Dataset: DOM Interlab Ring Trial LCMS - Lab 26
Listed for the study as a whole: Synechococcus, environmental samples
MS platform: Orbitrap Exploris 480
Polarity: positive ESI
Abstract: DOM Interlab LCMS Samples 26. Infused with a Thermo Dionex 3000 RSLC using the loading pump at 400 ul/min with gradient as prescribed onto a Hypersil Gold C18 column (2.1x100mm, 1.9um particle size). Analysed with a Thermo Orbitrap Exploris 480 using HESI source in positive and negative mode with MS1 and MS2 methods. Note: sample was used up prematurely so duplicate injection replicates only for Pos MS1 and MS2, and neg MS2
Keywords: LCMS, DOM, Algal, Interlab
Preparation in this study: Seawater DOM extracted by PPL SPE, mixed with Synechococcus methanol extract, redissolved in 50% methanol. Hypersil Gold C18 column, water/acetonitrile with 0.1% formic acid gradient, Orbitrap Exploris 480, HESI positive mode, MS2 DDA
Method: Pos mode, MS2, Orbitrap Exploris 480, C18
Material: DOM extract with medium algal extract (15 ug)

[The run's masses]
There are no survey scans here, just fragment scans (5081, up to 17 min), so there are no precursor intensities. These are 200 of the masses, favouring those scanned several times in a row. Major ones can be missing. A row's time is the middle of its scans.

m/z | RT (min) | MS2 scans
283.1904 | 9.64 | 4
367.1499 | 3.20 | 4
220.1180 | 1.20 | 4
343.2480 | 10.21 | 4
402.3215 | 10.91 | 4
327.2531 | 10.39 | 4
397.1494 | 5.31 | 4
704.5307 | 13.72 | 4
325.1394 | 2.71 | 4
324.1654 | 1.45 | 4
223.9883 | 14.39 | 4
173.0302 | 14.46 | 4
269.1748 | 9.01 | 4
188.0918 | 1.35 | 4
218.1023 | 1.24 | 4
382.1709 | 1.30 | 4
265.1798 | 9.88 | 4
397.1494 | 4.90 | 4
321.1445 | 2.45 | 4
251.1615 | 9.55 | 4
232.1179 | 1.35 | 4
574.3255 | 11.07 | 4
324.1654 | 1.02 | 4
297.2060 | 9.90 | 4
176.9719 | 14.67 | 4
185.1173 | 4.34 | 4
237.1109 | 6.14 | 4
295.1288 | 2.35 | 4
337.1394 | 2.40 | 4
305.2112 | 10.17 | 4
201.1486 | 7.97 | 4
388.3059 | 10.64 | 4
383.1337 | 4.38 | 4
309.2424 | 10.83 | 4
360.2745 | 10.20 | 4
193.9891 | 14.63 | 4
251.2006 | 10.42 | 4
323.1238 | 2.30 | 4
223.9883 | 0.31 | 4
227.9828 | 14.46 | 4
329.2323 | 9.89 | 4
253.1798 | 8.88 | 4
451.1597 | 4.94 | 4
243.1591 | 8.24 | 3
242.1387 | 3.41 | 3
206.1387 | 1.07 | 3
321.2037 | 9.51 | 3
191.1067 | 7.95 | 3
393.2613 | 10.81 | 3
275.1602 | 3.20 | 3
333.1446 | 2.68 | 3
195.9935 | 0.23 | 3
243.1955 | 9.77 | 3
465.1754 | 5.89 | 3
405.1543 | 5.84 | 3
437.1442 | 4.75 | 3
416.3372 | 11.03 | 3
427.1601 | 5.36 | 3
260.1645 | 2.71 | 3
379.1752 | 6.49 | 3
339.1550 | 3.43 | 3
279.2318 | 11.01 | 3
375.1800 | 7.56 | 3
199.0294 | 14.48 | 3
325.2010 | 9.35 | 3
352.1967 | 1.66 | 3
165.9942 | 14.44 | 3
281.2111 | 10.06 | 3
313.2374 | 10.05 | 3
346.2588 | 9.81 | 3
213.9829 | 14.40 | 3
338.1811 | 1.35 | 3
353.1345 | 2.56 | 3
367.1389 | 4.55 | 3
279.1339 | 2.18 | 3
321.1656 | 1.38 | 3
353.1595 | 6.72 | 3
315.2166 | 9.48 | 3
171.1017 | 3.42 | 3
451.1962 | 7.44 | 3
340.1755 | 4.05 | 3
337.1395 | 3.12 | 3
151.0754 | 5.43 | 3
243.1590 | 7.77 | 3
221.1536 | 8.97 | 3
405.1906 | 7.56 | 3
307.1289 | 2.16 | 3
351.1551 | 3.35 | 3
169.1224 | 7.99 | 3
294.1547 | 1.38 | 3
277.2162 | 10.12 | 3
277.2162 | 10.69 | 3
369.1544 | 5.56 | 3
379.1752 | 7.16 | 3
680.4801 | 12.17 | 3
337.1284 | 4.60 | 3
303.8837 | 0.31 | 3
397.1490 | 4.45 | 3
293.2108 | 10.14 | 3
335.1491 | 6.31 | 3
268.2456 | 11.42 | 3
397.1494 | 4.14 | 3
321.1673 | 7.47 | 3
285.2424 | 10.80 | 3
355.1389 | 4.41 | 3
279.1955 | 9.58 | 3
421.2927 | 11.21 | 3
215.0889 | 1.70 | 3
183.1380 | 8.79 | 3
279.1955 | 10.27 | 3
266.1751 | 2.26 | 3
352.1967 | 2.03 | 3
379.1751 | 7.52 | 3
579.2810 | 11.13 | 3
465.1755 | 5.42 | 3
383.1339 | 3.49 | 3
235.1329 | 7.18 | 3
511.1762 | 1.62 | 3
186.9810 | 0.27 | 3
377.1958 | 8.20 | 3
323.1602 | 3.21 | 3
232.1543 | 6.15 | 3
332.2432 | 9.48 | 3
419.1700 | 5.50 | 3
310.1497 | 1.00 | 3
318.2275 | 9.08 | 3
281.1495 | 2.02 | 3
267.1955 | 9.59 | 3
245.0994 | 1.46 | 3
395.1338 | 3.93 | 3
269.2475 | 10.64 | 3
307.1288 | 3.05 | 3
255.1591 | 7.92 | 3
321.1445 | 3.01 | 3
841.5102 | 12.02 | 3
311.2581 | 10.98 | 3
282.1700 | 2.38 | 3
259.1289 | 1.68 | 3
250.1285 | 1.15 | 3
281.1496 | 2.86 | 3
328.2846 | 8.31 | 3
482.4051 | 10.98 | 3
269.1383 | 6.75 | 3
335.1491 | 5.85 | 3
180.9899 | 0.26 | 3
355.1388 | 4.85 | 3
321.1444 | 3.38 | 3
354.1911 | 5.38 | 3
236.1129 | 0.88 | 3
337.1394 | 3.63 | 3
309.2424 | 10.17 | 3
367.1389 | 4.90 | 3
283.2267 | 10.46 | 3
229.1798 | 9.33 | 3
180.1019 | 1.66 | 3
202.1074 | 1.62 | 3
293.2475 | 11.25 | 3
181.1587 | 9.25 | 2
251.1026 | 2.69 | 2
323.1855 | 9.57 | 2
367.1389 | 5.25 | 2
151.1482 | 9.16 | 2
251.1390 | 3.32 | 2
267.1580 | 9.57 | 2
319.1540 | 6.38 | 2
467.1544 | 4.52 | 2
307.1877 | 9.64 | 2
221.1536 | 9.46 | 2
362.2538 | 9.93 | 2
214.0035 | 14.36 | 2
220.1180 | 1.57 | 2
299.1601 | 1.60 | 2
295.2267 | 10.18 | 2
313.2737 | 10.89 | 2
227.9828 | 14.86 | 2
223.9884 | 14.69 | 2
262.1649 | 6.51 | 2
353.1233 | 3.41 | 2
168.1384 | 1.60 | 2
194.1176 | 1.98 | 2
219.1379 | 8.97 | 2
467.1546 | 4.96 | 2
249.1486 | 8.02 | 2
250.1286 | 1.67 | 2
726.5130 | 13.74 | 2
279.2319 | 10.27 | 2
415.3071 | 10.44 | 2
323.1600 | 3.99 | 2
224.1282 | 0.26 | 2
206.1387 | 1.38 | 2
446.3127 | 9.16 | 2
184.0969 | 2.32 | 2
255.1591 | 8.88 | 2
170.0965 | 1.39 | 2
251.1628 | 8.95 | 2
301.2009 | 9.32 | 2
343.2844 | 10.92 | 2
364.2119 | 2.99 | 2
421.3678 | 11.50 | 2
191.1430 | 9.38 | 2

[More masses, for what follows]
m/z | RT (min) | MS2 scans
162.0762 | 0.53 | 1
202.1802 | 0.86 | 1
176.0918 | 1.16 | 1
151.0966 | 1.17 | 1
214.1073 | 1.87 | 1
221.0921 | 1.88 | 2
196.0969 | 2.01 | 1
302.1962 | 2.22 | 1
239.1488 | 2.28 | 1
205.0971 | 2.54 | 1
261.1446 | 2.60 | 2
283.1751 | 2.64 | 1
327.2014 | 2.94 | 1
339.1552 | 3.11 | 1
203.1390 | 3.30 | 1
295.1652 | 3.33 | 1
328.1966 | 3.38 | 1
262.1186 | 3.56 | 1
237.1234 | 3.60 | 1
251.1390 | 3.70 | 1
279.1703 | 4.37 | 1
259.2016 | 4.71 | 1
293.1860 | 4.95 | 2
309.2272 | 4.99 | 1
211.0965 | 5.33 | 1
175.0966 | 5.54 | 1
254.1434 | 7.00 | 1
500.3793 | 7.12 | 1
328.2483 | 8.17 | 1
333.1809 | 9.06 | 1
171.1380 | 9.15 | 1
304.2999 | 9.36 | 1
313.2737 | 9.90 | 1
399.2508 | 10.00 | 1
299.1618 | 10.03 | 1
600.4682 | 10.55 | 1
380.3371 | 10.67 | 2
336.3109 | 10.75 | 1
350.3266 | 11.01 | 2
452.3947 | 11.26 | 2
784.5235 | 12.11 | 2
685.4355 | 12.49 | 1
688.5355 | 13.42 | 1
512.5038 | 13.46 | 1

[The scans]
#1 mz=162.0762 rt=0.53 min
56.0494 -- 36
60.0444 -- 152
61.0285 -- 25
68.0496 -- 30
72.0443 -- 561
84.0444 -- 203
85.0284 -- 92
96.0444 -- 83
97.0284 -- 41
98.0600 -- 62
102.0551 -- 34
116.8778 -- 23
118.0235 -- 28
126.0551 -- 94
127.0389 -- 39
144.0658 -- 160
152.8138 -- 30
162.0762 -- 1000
Fragments: 84.0444 C4H6NO+, 72.0443 C3H6NO+. [M+H-H2O]+ of C6H13NO5; a weak lead is 2-amino-3,4,5,6-tetrahydroxyhexanal, NC(C=O)C(O)C(O)C(O)CO or something close to it. Estimated probability 0.58.

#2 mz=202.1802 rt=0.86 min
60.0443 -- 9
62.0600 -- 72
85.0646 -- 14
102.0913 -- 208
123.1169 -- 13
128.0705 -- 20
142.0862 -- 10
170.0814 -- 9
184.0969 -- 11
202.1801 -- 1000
Fragments: 123.1169 C9H15+, 102.0913 C5H12NO+, 85.0646 C5H9O+, 62.0600 C2H8NO+. [M+H]+ of C11H23NO2, probably 4-Hydroxy-1-(2-hydroxyethyl)-2,2,6,6-tetramethylpiperidine, CC1(C)CC(O)CC(C)(C)N1CCO. Estimated probability 0.77.
Candidates for C11H23NO2 [M+H]+, with the chance of each: 4-Hydroxy-1-(2-hydroxyethyl)-2,2,6,6-tetramethylpiperidine, CC1(C)CC(O)CC(C)(C)N1CCO, p=0.77; 1-(2-hydroxyethyl)-2,2,5,6-tetramethylpiperidin-4-ol, CC1C(O)CC(C)(C)N(CCO)C1C, p=0.04; 1-(2-hydroxyethyl)-2,2,5,5-tetramethylpiperidin-4-ol, CC1(C)CN(CCO)C(C)(C)CC1O, p=0.04; none of these, p=0.15

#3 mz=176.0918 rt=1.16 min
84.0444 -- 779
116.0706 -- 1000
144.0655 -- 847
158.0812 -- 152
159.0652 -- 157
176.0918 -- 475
Assigned ions: 144.0655 C6H10NO3+, 116.0706 C5H10NO2+. Tentatively dimethyl 2-aminopentanedioate, COC(=O)CCC(N)C(=O)OC (C7H13NO4, [M+H]+). Estimated probability 0.70.
Candidates for C7H13NO4 [M+H]+, with the chance of each: dimethyl 2-aminopentanedioate, COC(=O)CCC(N)C(=O)OC, p=0.70; none of these, p=0.30

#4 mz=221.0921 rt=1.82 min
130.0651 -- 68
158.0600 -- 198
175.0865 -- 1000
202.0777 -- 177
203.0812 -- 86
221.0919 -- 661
Assigned ions: 175.0865 C10H11N2O+, 158.0600 C10H8NO+, 130.0651 C9H8N+. Tentatively Oxindolylalanine, NC(CC1C(=O)Nc2ccccc21)C(=O)O (C11H12N2O3, [M+H]+). Estimated probability 0.63.
Candidates for C11H12N2O3 [M+H]+, with the chance of each: Oxindolylalanine, NC(CC1C(=O)Nc2ccccc21)C(=O)O, p=0.63; O=C(O)C1CC2c3ccccc3NOC2N1, p=0.04; 2-(3-amino-2-oxo-3,4-dihydro-1H-quinolin-4-yl)acetic acid, NC1C(=O)Nc2ccccc2C1CC(=O)O, p=0.04; O=C(O)C1CC2(O)c3ccccc3NC2N1, p=0.03; none of these, p=0.26

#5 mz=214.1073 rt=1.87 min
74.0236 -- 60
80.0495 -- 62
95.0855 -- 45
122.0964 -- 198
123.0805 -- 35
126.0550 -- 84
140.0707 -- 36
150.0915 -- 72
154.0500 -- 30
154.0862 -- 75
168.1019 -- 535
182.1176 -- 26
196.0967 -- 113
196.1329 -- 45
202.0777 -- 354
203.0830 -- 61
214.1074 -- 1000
Fragments: 196.0967 C10H14NO3+, 168.1019 C9H14NO2+, 126.0550 C6H8NO2+, 122.0964 C8H12N+. [M+H]+ of C10H15NO4; a weak lead is kainic acid, C=C(C)C1CNC(C(=O)O)C1CC(=O)O or something close to it. Estimated probability 0.56.
Candidates for C10H15NO4 [M+H]+, with the chance of each: kainic acid, C=C(C)C1CNC(C(=O)O)C1CC(=O)O, p=0.48; CC1(C)OC(=O)CC2C(C(=O)O)NCC21, p=0.07; O=C(O)CC1C(C(=O)O)NCC1C1CC1, p=0.05; none of these, p=0.40

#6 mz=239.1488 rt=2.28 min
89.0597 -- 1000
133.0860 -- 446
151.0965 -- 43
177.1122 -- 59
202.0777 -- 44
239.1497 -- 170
Assigned ions: 177.1122 C8H17O4+, 151.0965 C6H15O4+, 133.0860 C6H13O3+, 89.0597 C4H9O2+. [M+H]+ of C10H22O6, probably pentaethylene glycol, OCCOCCOCCOCCOCCO. Estimated probability 0.90.
Candidates for C10H22O6 [M+H]+, with the chance of each: pentaethylene glycol, OCCOCCOCCOCCOCCO, p=0.90; none of these, p=0.10

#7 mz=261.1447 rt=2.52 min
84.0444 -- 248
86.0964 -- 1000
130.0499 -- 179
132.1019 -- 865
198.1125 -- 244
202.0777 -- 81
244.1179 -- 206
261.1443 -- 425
Peaks explained: 132.1019 C6H14NO2+, 86.0964 C5H12N+, 84.0444 C4H6NO+. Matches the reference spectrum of gamma-Glutamylleucine. Formula C11H20N2O5, ion [M+H]+, structure CC(C)CC(N=C(O)CCC(N)C(=O)O)C(=O)O. Isomers are not excluded.

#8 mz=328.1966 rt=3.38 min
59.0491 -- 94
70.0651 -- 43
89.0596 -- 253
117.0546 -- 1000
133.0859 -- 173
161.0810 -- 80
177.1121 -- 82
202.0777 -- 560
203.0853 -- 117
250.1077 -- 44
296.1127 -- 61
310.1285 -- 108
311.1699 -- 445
Assigned ions: 311.1699 C13H27O8+, 133.0859 C6H13O3+, 117.0546 C5H9O3+, 89.0596 C4H9O2+. Tentatively COC(=O)COCCOCCOCCOCCOCCO (C13H26O8, [M+NH4]+). Estimated probability 0.68.
Candidates for C13H26O8 [M+NH4]+, with the chance of each: COC(=O)COCCOCCOCCOCCOCCO, p=0.68; none of these, p=0.32

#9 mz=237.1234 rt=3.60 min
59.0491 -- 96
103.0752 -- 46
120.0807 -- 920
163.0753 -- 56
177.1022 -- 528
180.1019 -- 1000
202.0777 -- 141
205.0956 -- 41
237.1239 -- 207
Peaks explained: 180.1019 C10H14NO2+, 120.0807 C8H10N+. Likely methyl (2S)-2-[(2-aminoacetyl)amino]-3-phenylpropanoate, COC(=O)C(Cc1ccccc1)NC(=O)CN or a close isomer (C12H16N2O3, [M+H]+). Estimated probability 0.73.

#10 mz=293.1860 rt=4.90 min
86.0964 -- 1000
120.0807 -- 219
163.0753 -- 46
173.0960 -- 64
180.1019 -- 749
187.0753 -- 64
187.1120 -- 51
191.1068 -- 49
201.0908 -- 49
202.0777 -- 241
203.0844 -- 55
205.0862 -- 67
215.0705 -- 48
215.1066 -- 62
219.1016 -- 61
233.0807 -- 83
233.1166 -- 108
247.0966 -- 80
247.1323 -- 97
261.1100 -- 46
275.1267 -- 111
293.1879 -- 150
Fragments: 233.1166 C14H17O3+, 180.1019 C10H14NO2+, 120.0807 C8H10N+, 86.0964 C5H12N+. [M+H]+ of C16H24N2O3; a weak lead is COC(=O)C(Cc1ccccc1)NC(=O)C(N)CC(C)C or something close to it. Estimated probability 0.51.
Candidates for C16H24N2O3 [M+H]+, with the chance of each: COC(=O)C(Cc1ccccc1)NC(=O)C(N)CC(C)C, p=0.23; none of these, p=0.77

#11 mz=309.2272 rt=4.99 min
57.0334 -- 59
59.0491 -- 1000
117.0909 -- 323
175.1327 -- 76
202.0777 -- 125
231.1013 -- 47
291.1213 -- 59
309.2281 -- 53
[M+H]+ of C15H32O6; a weak lead is PPG (5), CC(O)COC(C)COC(C)COC(C)COC(C)CO or something close to it. The call may need more than this one scan. Estimated probability 0.51.
Candidates for C15H32O6 [M+H]+, with the chance of each: PPG (5), CC(O)COC(C)COC(C)COC(C)COC(C)CO, p=0.31; none of these, p=0.69

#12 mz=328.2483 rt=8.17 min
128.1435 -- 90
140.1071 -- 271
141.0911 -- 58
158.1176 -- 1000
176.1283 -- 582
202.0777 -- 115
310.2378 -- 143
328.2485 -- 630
Assigned ions: 176.1283 C8H18NO3+, 158.1176 C8H16NO2+, 140.1071 C8H14NO+. C18H33NO4, [M+H]+: CC(C)CC1NC(=O)CCCCCCCC(C)OC(=O)CC1O or an isomer (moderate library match).

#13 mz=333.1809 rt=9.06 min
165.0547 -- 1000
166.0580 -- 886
Best structure, with high confidence: Isoxaben, CCC(C)(CC)c1cc(NC(=O)c2c(OC)cccc2OC)on1 (C18H24N2O4, [M+H]+). Estimated probability 0.94. Likely class: Benzene and substituted derivatives.
Candidates for C18H24N2O4 [M+H]+, with the chance of each: Isoxaben, CCC(C)(CC)c1cc(NC(=O)c2c(OC)cccc2OC)on1, p=0.94; none of these, p=0.06

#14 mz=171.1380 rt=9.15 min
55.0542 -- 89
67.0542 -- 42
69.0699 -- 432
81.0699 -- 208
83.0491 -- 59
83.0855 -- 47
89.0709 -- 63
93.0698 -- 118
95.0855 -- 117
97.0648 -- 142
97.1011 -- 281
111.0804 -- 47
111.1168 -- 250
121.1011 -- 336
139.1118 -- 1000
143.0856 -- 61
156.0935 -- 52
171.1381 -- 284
Assigned product ions: 139.1118 C9H15O+, 69.0699 C5H9+. Tentatively the lipid FA 9:1 methyl ester (C10H18O2, [M+H]+). Estimated probability 0.52.

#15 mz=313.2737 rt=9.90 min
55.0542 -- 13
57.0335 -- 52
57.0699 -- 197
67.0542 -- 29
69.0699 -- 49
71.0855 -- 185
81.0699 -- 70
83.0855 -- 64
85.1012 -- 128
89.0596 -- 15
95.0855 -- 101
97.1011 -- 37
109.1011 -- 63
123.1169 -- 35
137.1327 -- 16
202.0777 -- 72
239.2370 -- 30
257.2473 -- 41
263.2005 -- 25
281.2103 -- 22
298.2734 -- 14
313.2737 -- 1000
Fragment formulas: 95.0855 C7H11+, 85.1012 C6H13+, 71.0855 C5H11+, 57.0699 C4H9+. Likely the lipid MG 16:0 (C19H38O4, [M+H-H2O]+). Estimated probability 0.82.

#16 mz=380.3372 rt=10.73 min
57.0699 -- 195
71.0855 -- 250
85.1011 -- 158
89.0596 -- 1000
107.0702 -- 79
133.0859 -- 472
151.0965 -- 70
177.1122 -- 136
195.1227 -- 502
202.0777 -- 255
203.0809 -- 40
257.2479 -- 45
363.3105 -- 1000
Assigned product ions: 363.3105 C20H43O5+, 195.1227 C8H19O5+, 71.0855 C5H11+. Likely 3,6,9,12-Tetraoxatetracosan-1-ol, CCCCCCCCCCCCOCCOCCOCCOCCO or a close isomer (C20H42O5, [M+NH4]+). Estimated probability 0.81. Likely class: Organooxygen compounds.

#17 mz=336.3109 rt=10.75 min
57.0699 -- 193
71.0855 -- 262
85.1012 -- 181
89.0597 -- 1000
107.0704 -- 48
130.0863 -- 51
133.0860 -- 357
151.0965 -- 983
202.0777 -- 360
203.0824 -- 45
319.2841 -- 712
Assigned ions: 319.2841 C18H39O4+, 151.0965 C6H15O4+, 107.0704 C4H11O3+, 85.1012 C6H13+, 71.0855 C5H11+, 57.0699 C4H9+. [M+NH4]+ of C18H38O4; a weak lead is Triethylene Glycol Monododecyl Ether, CCCCCCCCCCCCOCCOCCOCCO or something close to it. Estimated probability 0.70. Likely class: Organooxygen compounds.

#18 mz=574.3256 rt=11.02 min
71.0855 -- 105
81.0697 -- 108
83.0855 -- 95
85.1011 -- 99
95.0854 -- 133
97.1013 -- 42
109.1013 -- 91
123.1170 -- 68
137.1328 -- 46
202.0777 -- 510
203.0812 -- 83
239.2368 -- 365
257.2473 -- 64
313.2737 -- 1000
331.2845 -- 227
Fragments: 331.2845 C19H39O4+, 313.2737 C19H37O3+, 239.2368 C16H31O+, 95.0854 C7H11+, 81.0697 C6H9+, 71.0855 C5H11+. Tentatively the lipid SQMG 16:0 (C25H48O11S, [M+NH4]+). Estimated probability 0.54.

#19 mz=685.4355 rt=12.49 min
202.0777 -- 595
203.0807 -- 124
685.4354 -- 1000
[M+Na]+ of C42H63O4P, probably Tris(2,4-di-tert-butylphenyl)phosphate, CC(C)(C)c1ccc(OP(=O)(Oc2ccc(C(C)(C)C)cc2C(C)(C)C)Oc2ccc(C(C)(C)C)cc2C(C)(C)C)c(C(C)(C)C)c1. Another ion of the same compound would help confirm this. Estimated probability 0.74.

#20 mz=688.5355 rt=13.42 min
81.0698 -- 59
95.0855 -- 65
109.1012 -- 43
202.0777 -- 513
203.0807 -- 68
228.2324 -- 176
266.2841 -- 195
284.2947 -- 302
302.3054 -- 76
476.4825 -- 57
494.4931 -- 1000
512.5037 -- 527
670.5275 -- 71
Assigned product ions: 512.5037 C32H66NO3+, 494.4931 C32H64NO2+. [M+H]+ of C38H73NO9; a weak lead is alpha-glucuronyl ceramide, CCCCCCCCCCCCCCCC(O)C(COC1OC(C(=O)O)C(O)C(O)C1O)NC(=O)CCCCCCCCCCCCC or something close to it. Estimated probability 0.59. Likely class: Sphingolipids.

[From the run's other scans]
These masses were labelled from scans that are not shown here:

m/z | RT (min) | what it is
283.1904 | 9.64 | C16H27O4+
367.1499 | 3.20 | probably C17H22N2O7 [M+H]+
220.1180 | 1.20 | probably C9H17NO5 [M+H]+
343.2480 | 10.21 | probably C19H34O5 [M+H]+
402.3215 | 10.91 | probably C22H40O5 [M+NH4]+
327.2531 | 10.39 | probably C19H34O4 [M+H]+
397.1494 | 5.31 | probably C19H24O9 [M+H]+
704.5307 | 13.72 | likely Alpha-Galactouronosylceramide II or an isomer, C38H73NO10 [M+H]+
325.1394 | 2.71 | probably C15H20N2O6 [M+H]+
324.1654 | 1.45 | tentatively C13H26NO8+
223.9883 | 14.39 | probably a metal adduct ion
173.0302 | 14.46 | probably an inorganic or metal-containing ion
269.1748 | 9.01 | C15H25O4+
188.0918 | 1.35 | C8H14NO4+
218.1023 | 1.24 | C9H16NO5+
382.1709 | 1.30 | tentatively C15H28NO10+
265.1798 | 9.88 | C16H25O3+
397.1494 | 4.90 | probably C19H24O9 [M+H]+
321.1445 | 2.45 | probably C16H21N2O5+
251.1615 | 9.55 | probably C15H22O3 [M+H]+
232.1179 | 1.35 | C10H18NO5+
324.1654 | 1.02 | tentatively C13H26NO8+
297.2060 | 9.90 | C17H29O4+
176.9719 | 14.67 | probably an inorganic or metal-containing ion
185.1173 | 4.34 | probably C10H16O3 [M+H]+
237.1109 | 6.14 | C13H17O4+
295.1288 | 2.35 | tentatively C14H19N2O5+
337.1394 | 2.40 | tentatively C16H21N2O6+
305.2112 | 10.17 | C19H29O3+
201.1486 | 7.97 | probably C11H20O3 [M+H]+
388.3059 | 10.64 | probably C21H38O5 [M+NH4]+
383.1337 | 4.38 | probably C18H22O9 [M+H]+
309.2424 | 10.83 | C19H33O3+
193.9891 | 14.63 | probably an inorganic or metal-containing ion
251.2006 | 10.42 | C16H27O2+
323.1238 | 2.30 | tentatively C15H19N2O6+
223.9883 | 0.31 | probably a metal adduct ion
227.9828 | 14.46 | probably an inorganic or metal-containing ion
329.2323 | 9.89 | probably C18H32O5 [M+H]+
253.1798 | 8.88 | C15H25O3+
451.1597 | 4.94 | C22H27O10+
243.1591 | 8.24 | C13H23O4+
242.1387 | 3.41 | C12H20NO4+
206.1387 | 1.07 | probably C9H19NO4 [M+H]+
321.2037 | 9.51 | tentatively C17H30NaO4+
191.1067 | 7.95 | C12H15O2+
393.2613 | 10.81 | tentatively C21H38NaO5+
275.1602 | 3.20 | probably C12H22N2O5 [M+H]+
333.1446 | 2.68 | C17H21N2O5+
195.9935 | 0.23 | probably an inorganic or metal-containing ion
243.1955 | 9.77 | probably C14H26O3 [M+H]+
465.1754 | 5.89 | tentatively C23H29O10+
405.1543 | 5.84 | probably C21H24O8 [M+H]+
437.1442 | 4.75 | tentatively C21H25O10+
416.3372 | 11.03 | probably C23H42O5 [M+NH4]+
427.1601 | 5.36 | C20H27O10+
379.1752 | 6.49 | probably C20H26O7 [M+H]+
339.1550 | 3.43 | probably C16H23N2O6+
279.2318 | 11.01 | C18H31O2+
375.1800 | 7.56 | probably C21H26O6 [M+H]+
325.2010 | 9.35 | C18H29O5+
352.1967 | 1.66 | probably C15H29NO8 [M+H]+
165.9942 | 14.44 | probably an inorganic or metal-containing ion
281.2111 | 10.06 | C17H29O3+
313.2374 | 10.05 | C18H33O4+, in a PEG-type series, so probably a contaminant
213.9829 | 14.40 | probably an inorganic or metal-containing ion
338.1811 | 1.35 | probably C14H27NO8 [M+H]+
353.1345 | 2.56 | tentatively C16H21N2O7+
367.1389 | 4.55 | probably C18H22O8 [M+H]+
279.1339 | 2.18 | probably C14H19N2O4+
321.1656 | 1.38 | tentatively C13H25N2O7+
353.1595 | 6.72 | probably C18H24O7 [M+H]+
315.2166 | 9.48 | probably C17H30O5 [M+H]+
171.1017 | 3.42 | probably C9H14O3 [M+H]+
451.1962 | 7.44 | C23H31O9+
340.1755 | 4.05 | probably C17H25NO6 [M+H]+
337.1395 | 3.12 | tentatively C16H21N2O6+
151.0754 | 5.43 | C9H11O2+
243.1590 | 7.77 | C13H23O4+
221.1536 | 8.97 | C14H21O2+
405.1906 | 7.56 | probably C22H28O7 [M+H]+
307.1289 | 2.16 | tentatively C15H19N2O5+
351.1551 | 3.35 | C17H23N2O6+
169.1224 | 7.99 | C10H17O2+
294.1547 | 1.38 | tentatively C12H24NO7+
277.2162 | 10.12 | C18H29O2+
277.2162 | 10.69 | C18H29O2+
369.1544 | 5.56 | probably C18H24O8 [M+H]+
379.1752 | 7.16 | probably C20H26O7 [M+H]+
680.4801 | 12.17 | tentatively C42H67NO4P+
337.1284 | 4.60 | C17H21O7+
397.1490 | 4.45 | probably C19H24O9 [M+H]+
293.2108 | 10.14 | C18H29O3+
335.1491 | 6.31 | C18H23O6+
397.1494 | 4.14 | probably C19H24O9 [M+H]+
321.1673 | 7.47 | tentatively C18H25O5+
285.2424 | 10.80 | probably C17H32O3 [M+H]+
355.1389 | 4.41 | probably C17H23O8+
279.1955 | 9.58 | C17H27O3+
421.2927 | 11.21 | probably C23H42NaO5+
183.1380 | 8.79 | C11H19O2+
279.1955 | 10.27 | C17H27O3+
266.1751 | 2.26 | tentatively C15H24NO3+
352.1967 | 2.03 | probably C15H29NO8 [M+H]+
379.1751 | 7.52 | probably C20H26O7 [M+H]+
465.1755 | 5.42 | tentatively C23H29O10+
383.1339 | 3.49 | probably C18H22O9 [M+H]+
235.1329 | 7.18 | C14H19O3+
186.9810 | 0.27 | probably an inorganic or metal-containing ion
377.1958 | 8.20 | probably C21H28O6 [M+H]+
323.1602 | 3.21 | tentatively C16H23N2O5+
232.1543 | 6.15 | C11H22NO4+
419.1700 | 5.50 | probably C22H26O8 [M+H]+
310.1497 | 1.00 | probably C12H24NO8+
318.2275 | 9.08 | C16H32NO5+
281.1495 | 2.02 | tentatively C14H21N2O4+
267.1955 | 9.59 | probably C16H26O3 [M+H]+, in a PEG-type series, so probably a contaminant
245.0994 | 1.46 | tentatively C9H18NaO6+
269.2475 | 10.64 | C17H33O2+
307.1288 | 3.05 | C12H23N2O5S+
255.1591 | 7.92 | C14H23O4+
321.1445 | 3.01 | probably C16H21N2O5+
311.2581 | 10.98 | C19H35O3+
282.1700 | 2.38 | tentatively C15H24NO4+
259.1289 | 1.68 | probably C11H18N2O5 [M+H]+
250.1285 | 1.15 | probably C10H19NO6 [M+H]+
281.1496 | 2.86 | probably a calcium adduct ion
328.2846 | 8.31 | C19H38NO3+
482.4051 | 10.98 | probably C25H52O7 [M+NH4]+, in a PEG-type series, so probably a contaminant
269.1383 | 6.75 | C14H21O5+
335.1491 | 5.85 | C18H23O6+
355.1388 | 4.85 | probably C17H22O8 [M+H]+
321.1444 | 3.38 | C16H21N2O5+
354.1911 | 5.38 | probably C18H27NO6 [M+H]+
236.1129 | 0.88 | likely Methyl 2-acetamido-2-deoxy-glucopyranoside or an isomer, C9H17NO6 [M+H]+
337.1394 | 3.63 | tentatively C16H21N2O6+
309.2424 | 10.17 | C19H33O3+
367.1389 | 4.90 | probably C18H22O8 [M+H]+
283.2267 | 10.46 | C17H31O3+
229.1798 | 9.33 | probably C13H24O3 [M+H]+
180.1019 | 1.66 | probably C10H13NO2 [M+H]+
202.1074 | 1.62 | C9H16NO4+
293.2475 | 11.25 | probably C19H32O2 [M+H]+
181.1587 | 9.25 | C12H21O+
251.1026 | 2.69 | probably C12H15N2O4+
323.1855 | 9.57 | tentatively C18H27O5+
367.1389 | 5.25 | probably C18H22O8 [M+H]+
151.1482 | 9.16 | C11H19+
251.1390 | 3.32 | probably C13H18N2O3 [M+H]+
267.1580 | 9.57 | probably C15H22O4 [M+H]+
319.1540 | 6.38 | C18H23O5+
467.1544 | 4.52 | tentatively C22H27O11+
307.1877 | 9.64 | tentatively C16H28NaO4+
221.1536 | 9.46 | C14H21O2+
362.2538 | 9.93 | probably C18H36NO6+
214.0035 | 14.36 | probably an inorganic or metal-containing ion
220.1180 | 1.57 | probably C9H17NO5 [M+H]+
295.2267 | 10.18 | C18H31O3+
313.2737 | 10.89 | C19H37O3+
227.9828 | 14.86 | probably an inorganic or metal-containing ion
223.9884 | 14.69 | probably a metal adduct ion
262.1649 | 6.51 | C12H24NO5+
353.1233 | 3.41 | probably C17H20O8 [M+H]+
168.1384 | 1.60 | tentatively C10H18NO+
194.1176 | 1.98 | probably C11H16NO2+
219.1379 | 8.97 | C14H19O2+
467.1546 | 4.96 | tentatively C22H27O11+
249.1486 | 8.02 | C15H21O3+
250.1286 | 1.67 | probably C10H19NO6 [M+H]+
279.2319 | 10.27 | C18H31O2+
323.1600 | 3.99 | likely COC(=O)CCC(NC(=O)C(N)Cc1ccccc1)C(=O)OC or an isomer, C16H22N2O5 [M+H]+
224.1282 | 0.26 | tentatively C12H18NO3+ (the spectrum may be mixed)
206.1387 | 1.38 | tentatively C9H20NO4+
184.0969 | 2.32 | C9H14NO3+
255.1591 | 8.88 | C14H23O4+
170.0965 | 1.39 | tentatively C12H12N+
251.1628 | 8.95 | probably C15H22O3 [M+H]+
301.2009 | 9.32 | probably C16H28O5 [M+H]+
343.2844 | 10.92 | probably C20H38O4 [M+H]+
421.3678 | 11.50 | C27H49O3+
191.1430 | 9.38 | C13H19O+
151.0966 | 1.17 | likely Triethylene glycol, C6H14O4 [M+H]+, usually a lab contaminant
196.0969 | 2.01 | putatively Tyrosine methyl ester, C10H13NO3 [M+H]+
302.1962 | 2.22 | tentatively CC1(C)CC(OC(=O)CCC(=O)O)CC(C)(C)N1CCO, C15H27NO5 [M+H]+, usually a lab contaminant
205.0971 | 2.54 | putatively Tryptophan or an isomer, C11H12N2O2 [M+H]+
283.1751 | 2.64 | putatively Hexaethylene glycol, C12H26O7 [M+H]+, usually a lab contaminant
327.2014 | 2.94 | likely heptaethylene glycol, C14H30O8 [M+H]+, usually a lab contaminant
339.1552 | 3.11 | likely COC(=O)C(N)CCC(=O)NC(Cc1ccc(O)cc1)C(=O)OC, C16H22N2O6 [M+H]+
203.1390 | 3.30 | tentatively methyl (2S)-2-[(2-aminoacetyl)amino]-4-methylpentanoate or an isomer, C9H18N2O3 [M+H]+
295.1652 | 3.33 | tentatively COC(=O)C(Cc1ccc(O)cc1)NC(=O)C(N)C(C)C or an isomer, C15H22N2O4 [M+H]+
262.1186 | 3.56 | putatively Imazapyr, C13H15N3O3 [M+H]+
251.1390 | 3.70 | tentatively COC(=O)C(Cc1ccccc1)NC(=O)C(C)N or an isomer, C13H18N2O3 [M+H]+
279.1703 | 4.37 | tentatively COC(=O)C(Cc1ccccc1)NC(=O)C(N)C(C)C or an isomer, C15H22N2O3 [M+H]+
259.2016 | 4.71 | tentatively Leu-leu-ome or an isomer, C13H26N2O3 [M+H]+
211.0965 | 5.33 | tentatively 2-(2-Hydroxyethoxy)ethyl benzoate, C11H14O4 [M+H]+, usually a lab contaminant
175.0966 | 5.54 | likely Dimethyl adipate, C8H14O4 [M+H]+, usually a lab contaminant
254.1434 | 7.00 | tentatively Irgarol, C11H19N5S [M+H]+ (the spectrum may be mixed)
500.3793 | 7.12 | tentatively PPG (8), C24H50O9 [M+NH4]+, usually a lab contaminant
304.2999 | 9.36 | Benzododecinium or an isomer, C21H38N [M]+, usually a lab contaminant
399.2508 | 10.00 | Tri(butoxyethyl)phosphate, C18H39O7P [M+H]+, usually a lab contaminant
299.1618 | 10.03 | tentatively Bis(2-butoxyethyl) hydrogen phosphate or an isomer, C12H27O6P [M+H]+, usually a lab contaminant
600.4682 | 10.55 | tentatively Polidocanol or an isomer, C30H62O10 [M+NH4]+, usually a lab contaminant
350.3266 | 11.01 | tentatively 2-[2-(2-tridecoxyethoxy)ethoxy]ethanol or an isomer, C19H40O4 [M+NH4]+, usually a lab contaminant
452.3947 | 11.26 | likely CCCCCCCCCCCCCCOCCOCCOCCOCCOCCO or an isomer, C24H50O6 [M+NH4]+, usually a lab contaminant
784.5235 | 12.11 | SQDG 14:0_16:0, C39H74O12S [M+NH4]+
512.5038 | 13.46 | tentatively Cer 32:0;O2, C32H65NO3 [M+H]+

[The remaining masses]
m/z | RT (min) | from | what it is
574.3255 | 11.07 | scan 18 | tentatively SQMG 16:0, C25H48O11S [M+NH4]+
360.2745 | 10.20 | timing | probably [M+NH4]+ of the molecule that gives 343.2480 (C19H34O5)
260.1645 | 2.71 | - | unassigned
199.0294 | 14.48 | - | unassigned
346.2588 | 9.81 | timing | probably [M+NH4]+ of the molecule that gives 329.2323 (C18H32O5)
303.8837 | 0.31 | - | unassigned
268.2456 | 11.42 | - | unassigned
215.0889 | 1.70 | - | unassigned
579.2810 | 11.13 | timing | probably [M+Na]+ of the molecule that gives 574.3255 (tentatively SQMG 16:0)
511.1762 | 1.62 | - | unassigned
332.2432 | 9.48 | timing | probably [M+NH4]+ of the molecule that gives 315.2166 (C17H30O5)
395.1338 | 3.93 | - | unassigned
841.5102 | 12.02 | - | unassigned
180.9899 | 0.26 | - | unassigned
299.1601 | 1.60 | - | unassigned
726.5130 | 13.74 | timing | probably [M+Na]+ of the molecule that gives 704.5307 (likely Alpha-Galactouronosylceramide II or an isomer)
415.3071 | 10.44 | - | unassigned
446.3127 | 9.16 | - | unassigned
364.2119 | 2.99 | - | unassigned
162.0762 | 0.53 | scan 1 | tentatively 2-amino-3,4,5,6-tetrahydroxyhexanal or an isomer, C6H13NO5 [M+H-H2O]+
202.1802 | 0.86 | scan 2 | likely 4-Hydroxy-1-(2-hydroxyethyl)-2,2,6,6-tetramethylpiperidine, C11H23NO2 [M+H]+, usually a lab contaminant
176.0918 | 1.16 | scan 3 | tentatively dimethyl 2-aminopentanedioate, C7H13NO4 [M+H]+
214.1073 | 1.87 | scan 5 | tentatively kainic acid or an isomer, C10H15NO4 [M+H]+
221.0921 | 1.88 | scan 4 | tentatively Oxindolylalanine, C11H12N2O3 [M+H]+
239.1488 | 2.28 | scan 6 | likely pentaethylene glycol, C10H22O6 [M+H]+, usually a lab contaminant
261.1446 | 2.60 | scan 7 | putatively gamma-Glutamylleucine or an isomer, C11H20N2O5 [M+H]+
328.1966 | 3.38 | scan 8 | tentatively COC(=O)COCCOCCOCCOCCOCCO, C13H26O8 [M+NH4]+, usually a lab contaminant
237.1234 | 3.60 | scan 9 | likely methyl (2S)-2-[(2-aminoacetyl)amino]-3-phenylpropanoate or an isomer, C12H16N2O3 [M+H]+
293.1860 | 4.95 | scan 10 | tentatively COC(=O)C(Cc1ccccc1)NC(=O)C(N)CC(C)C or an isomer, C16H24N2O3 [M+H]+
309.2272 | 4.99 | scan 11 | tentatively PPG (5) or an isomer, C15H32O6 [M+H]+, usually a lab contaminant
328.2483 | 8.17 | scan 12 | tentatively CC(C)CC1NC(=O)CCCCCCCC(C)OC(=O)CC1O or an isomer, C18H33NO4 [M+H]+
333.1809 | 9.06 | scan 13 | Isoxaben, C18H24N2O4 [M+H]+
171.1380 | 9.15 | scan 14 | tentatively FA 9:1 methyl ester, C10H18O2 [M+H]+
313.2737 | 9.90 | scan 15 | likely MG 16:0, C19H38O4 [M+H-H2O]+
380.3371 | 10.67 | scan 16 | likely 3,6,9,12-Tetraoxatetracosan-1-ol or an isomer, C20H42O5 [M+NH4]+, usually a lab contaminant
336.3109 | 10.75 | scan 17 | tentatively Triethylene Glycol Monododecyl Ether or an isomer, C18H38O4 [M+NH4]+, usually a lab contaminant
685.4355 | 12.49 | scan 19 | likely Tris(2,4-di-tert-butylphenyl)phosphate, C42H63O4P [M+Na]+, usually a lab contaminant
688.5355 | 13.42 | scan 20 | tentatively alpha-glucuronyl ceramide or an isomer, C38H73NO9 [M+H]+

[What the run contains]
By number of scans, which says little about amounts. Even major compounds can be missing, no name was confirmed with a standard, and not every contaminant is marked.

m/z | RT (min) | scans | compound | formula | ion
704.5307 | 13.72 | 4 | likely Alpha-Galactouronosylceramide II or an isomer | C38H73NO10 | [M+H]+
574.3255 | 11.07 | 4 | tentatively SQMG 16:0 | C25H48O11S | [M+NH4]+
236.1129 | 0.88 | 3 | likely Methyl 2-acetamido-2-deoxy-glucopyranoside or an isomer | C9H17NO6 | [M+H]+
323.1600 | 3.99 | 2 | likely COC(=O)CCC(NC(=O)C(N)Cc1ccccc1)C(=O)OC or an isomer | C16H22N2O5 | [M+H]+
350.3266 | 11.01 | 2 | tentatively 2-[2-(2-tridecoxyethoxy)ethoxy]ethanol or an isomer, usually a lab contaminant | C19H40O4 | [M+NH4]+
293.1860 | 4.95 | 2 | tentatively COC(=O)C(Cc1ccccc1)NC(=O)C(N)CC(C)C or an isomer | C16H24N2O3 | [M+H]+
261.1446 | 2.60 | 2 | putatively gamma-Glutamylleucine or an isomer | C11H20N2O5 | [M+H]+
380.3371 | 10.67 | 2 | likely 3,6,9,12-Tetraoxatetracosan-1-ol or an isomer, usually a lab contaminant | C20H42O5 | [M+NH4]+
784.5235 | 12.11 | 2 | SQDG 14:0_16:0 | C39H74O12S | [M+NH4]+
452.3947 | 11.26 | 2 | likely CCCCCCCCCCCCCCOCCOCCOCCOCCOCCO or an isomer, usually a lab contaminant | C24H50O6 | [M+NH4]+
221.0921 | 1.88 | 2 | tentatively Oxindolylalanine | C11H12N2O3 | [M+H]+
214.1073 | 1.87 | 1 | tentatively kainic acid or an isomer | C10H15NO4 | [M+H]+
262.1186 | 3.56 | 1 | putatively Imazapyr | C13H15N3O3 | [M+H]+
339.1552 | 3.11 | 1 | likely COC(=O)C(N)CCC(=O)NC(Cc1ccc(O)cc1)C(=O)OC | C16H22N2O6 | [M+H]+
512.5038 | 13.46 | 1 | tentatively Cer 32:0;O2 | C32H65NO3 | [M+H]+
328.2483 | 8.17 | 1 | tentatively CC(C)CC1NC(=O)CCCCCCCC(C)OC(=O)CC1O or an isomer | C18H33NO4 | [M+H]+
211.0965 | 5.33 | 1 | tentatively 2-(2-Hydroxyethoxy)ethyl benzoate, usually a lab contaminant | C11H14O4 | [M+H]+
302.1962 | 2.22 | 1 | tentatively CC1(C)CC(OC(=O)CCC(=O)O)CC(C)(C)N1CCO, usually a lab contaminant | C15H27NO5 | [M+H]+
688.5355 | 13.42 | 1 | tentatively alpha-glucuronyl ceramide or an isomer | C38H73NO9 | [M+H]+
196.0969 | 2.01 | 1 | putatively Tyrosine methyl ester | C10H13NO3 | [M+H]+
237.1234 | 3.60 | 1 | likely methyl (2S)-2-[(2-aminoacetyl)amino]-3-phenylpropanoate or an isomer | C12H16N2O3 | [M+H]+
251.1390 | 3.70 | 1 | tentatively COC(=O)C(Cc1ccccc1)NC(=O)C(C)N or an isomer | C13H18N2O3 | [M+H]+
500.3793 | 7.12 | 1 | tentatively PPG (8), usually a lab contaminant | C24H50O9 | [M+NH4]+
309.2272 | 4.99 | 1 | tentatively PPG (5) or an isomer, usually a lab contaminant | C15H32O6 | [M+H]+
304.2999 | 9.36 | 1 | Benzododecinium or an isomer, usually a lab contaminant | C21H38N | [M]+
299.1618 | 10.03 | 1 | tentatively Bis(2-butoxyethyl) hydrogen phosphate or an isomer, usually a lab contaminant | C12H27O6P | [M+H]+
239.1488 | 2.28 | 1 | likely pentaethylene glycol, usually a lab contaminant | C10H22O6 | [M+H]+
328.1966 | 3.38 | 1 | tentatively COC(=O)COCCOCCOCCOCCOCCO, usually a lab contaminant | C13H26O8 | [M+NH4]+
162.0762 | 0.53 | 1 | tentatively 2-amino-3,4,5,6-tetrahydroxyhexanal or an isomer | C6H13NO5 | [M+H-H2O]+
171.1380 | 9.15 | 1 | tentatively FA 9:1 methyl ester | C10H18O2 | [M+H]+
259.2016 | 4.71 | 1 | tentatively Leu-leu-ome or an isomer | C13H26N2O3 | [M+H]+
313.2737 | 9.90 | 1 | likely MG 16:0 | C19H38O4 | [M+H-H2O]+
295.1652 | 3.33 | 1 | tentatively COC(=O)C(Cc1ccc(O)cc1)NC(=O)C(N)C(C)C or an isomer | C15H22N2O4 | [M+H]+
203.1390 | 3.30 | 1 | tentatively methyl (2S)-2-[(2-aminoacetyl)amino]-4-methylpentanoate or an isomer | C9H18N2O3 | [M+H]+
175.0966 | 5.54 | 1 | likely Dimethyl adipate, usually a lab contaminant | C8H14O4 | [M+H]+
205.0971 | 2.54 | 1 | putatively Tryptophan or an isomer | C11H12N2O2 | [M+H]+
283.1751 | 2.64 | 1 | putatively Hexaethylene glycol, usually a lab contaminant | C12H26O7 | [M+H]+
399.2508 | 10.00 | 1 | Tri(butoxyethyl)phosphate, usually a lab contaminant | C18H39O7P | [M+H]+
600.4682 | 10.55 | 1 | tentatively Polidocanol or an isomer, usually a lab contaminant | C30H62O10 | [M+NH4]+
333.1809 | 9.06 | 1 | Isoxaben | C18H24N2O4 | [M+H]+
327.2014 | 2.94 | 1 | likely heptaethylene glycol, usually a lab contaminant | C14H30O8 | [M+H]+
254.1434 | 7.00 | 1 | tentatively Irgarol (the spectrum may be mixed) | C11H19N5S | [M+H]+
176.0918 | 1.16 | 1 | tentatively dimethyl 2-aminopentanedioate | C7H13NO4 | [M+H]+
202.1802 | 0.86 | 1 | likely 4-Hydroxy-1-(2-hydroxyethyl)-2,2,6,6-tetramethylpiperidine, usually a lab contaminant | C11H23NO2 | [M+H]+
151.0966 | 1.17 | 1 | likely Triethylene glycol, usually a lab contaminant | C6H14O4 | [M+H]+
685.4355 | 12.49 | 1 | likely Tris(2,4-di-tert-butylphenyl)phosphate, usually a lab contaminant | C42H63O4P | [M+Na]+
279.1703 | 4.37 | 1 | tentatively COC(=O)C(Cc1ccccc1)NC(=O)C(N)C(C)C or an isomer | C15H22N2O3 | [M+H]+
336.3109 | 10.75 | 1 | tentatively Triethylene Glycol Monododecyl Ether or an isomer, usually a lab contaminant | C18H38O4 | [M+NH4]+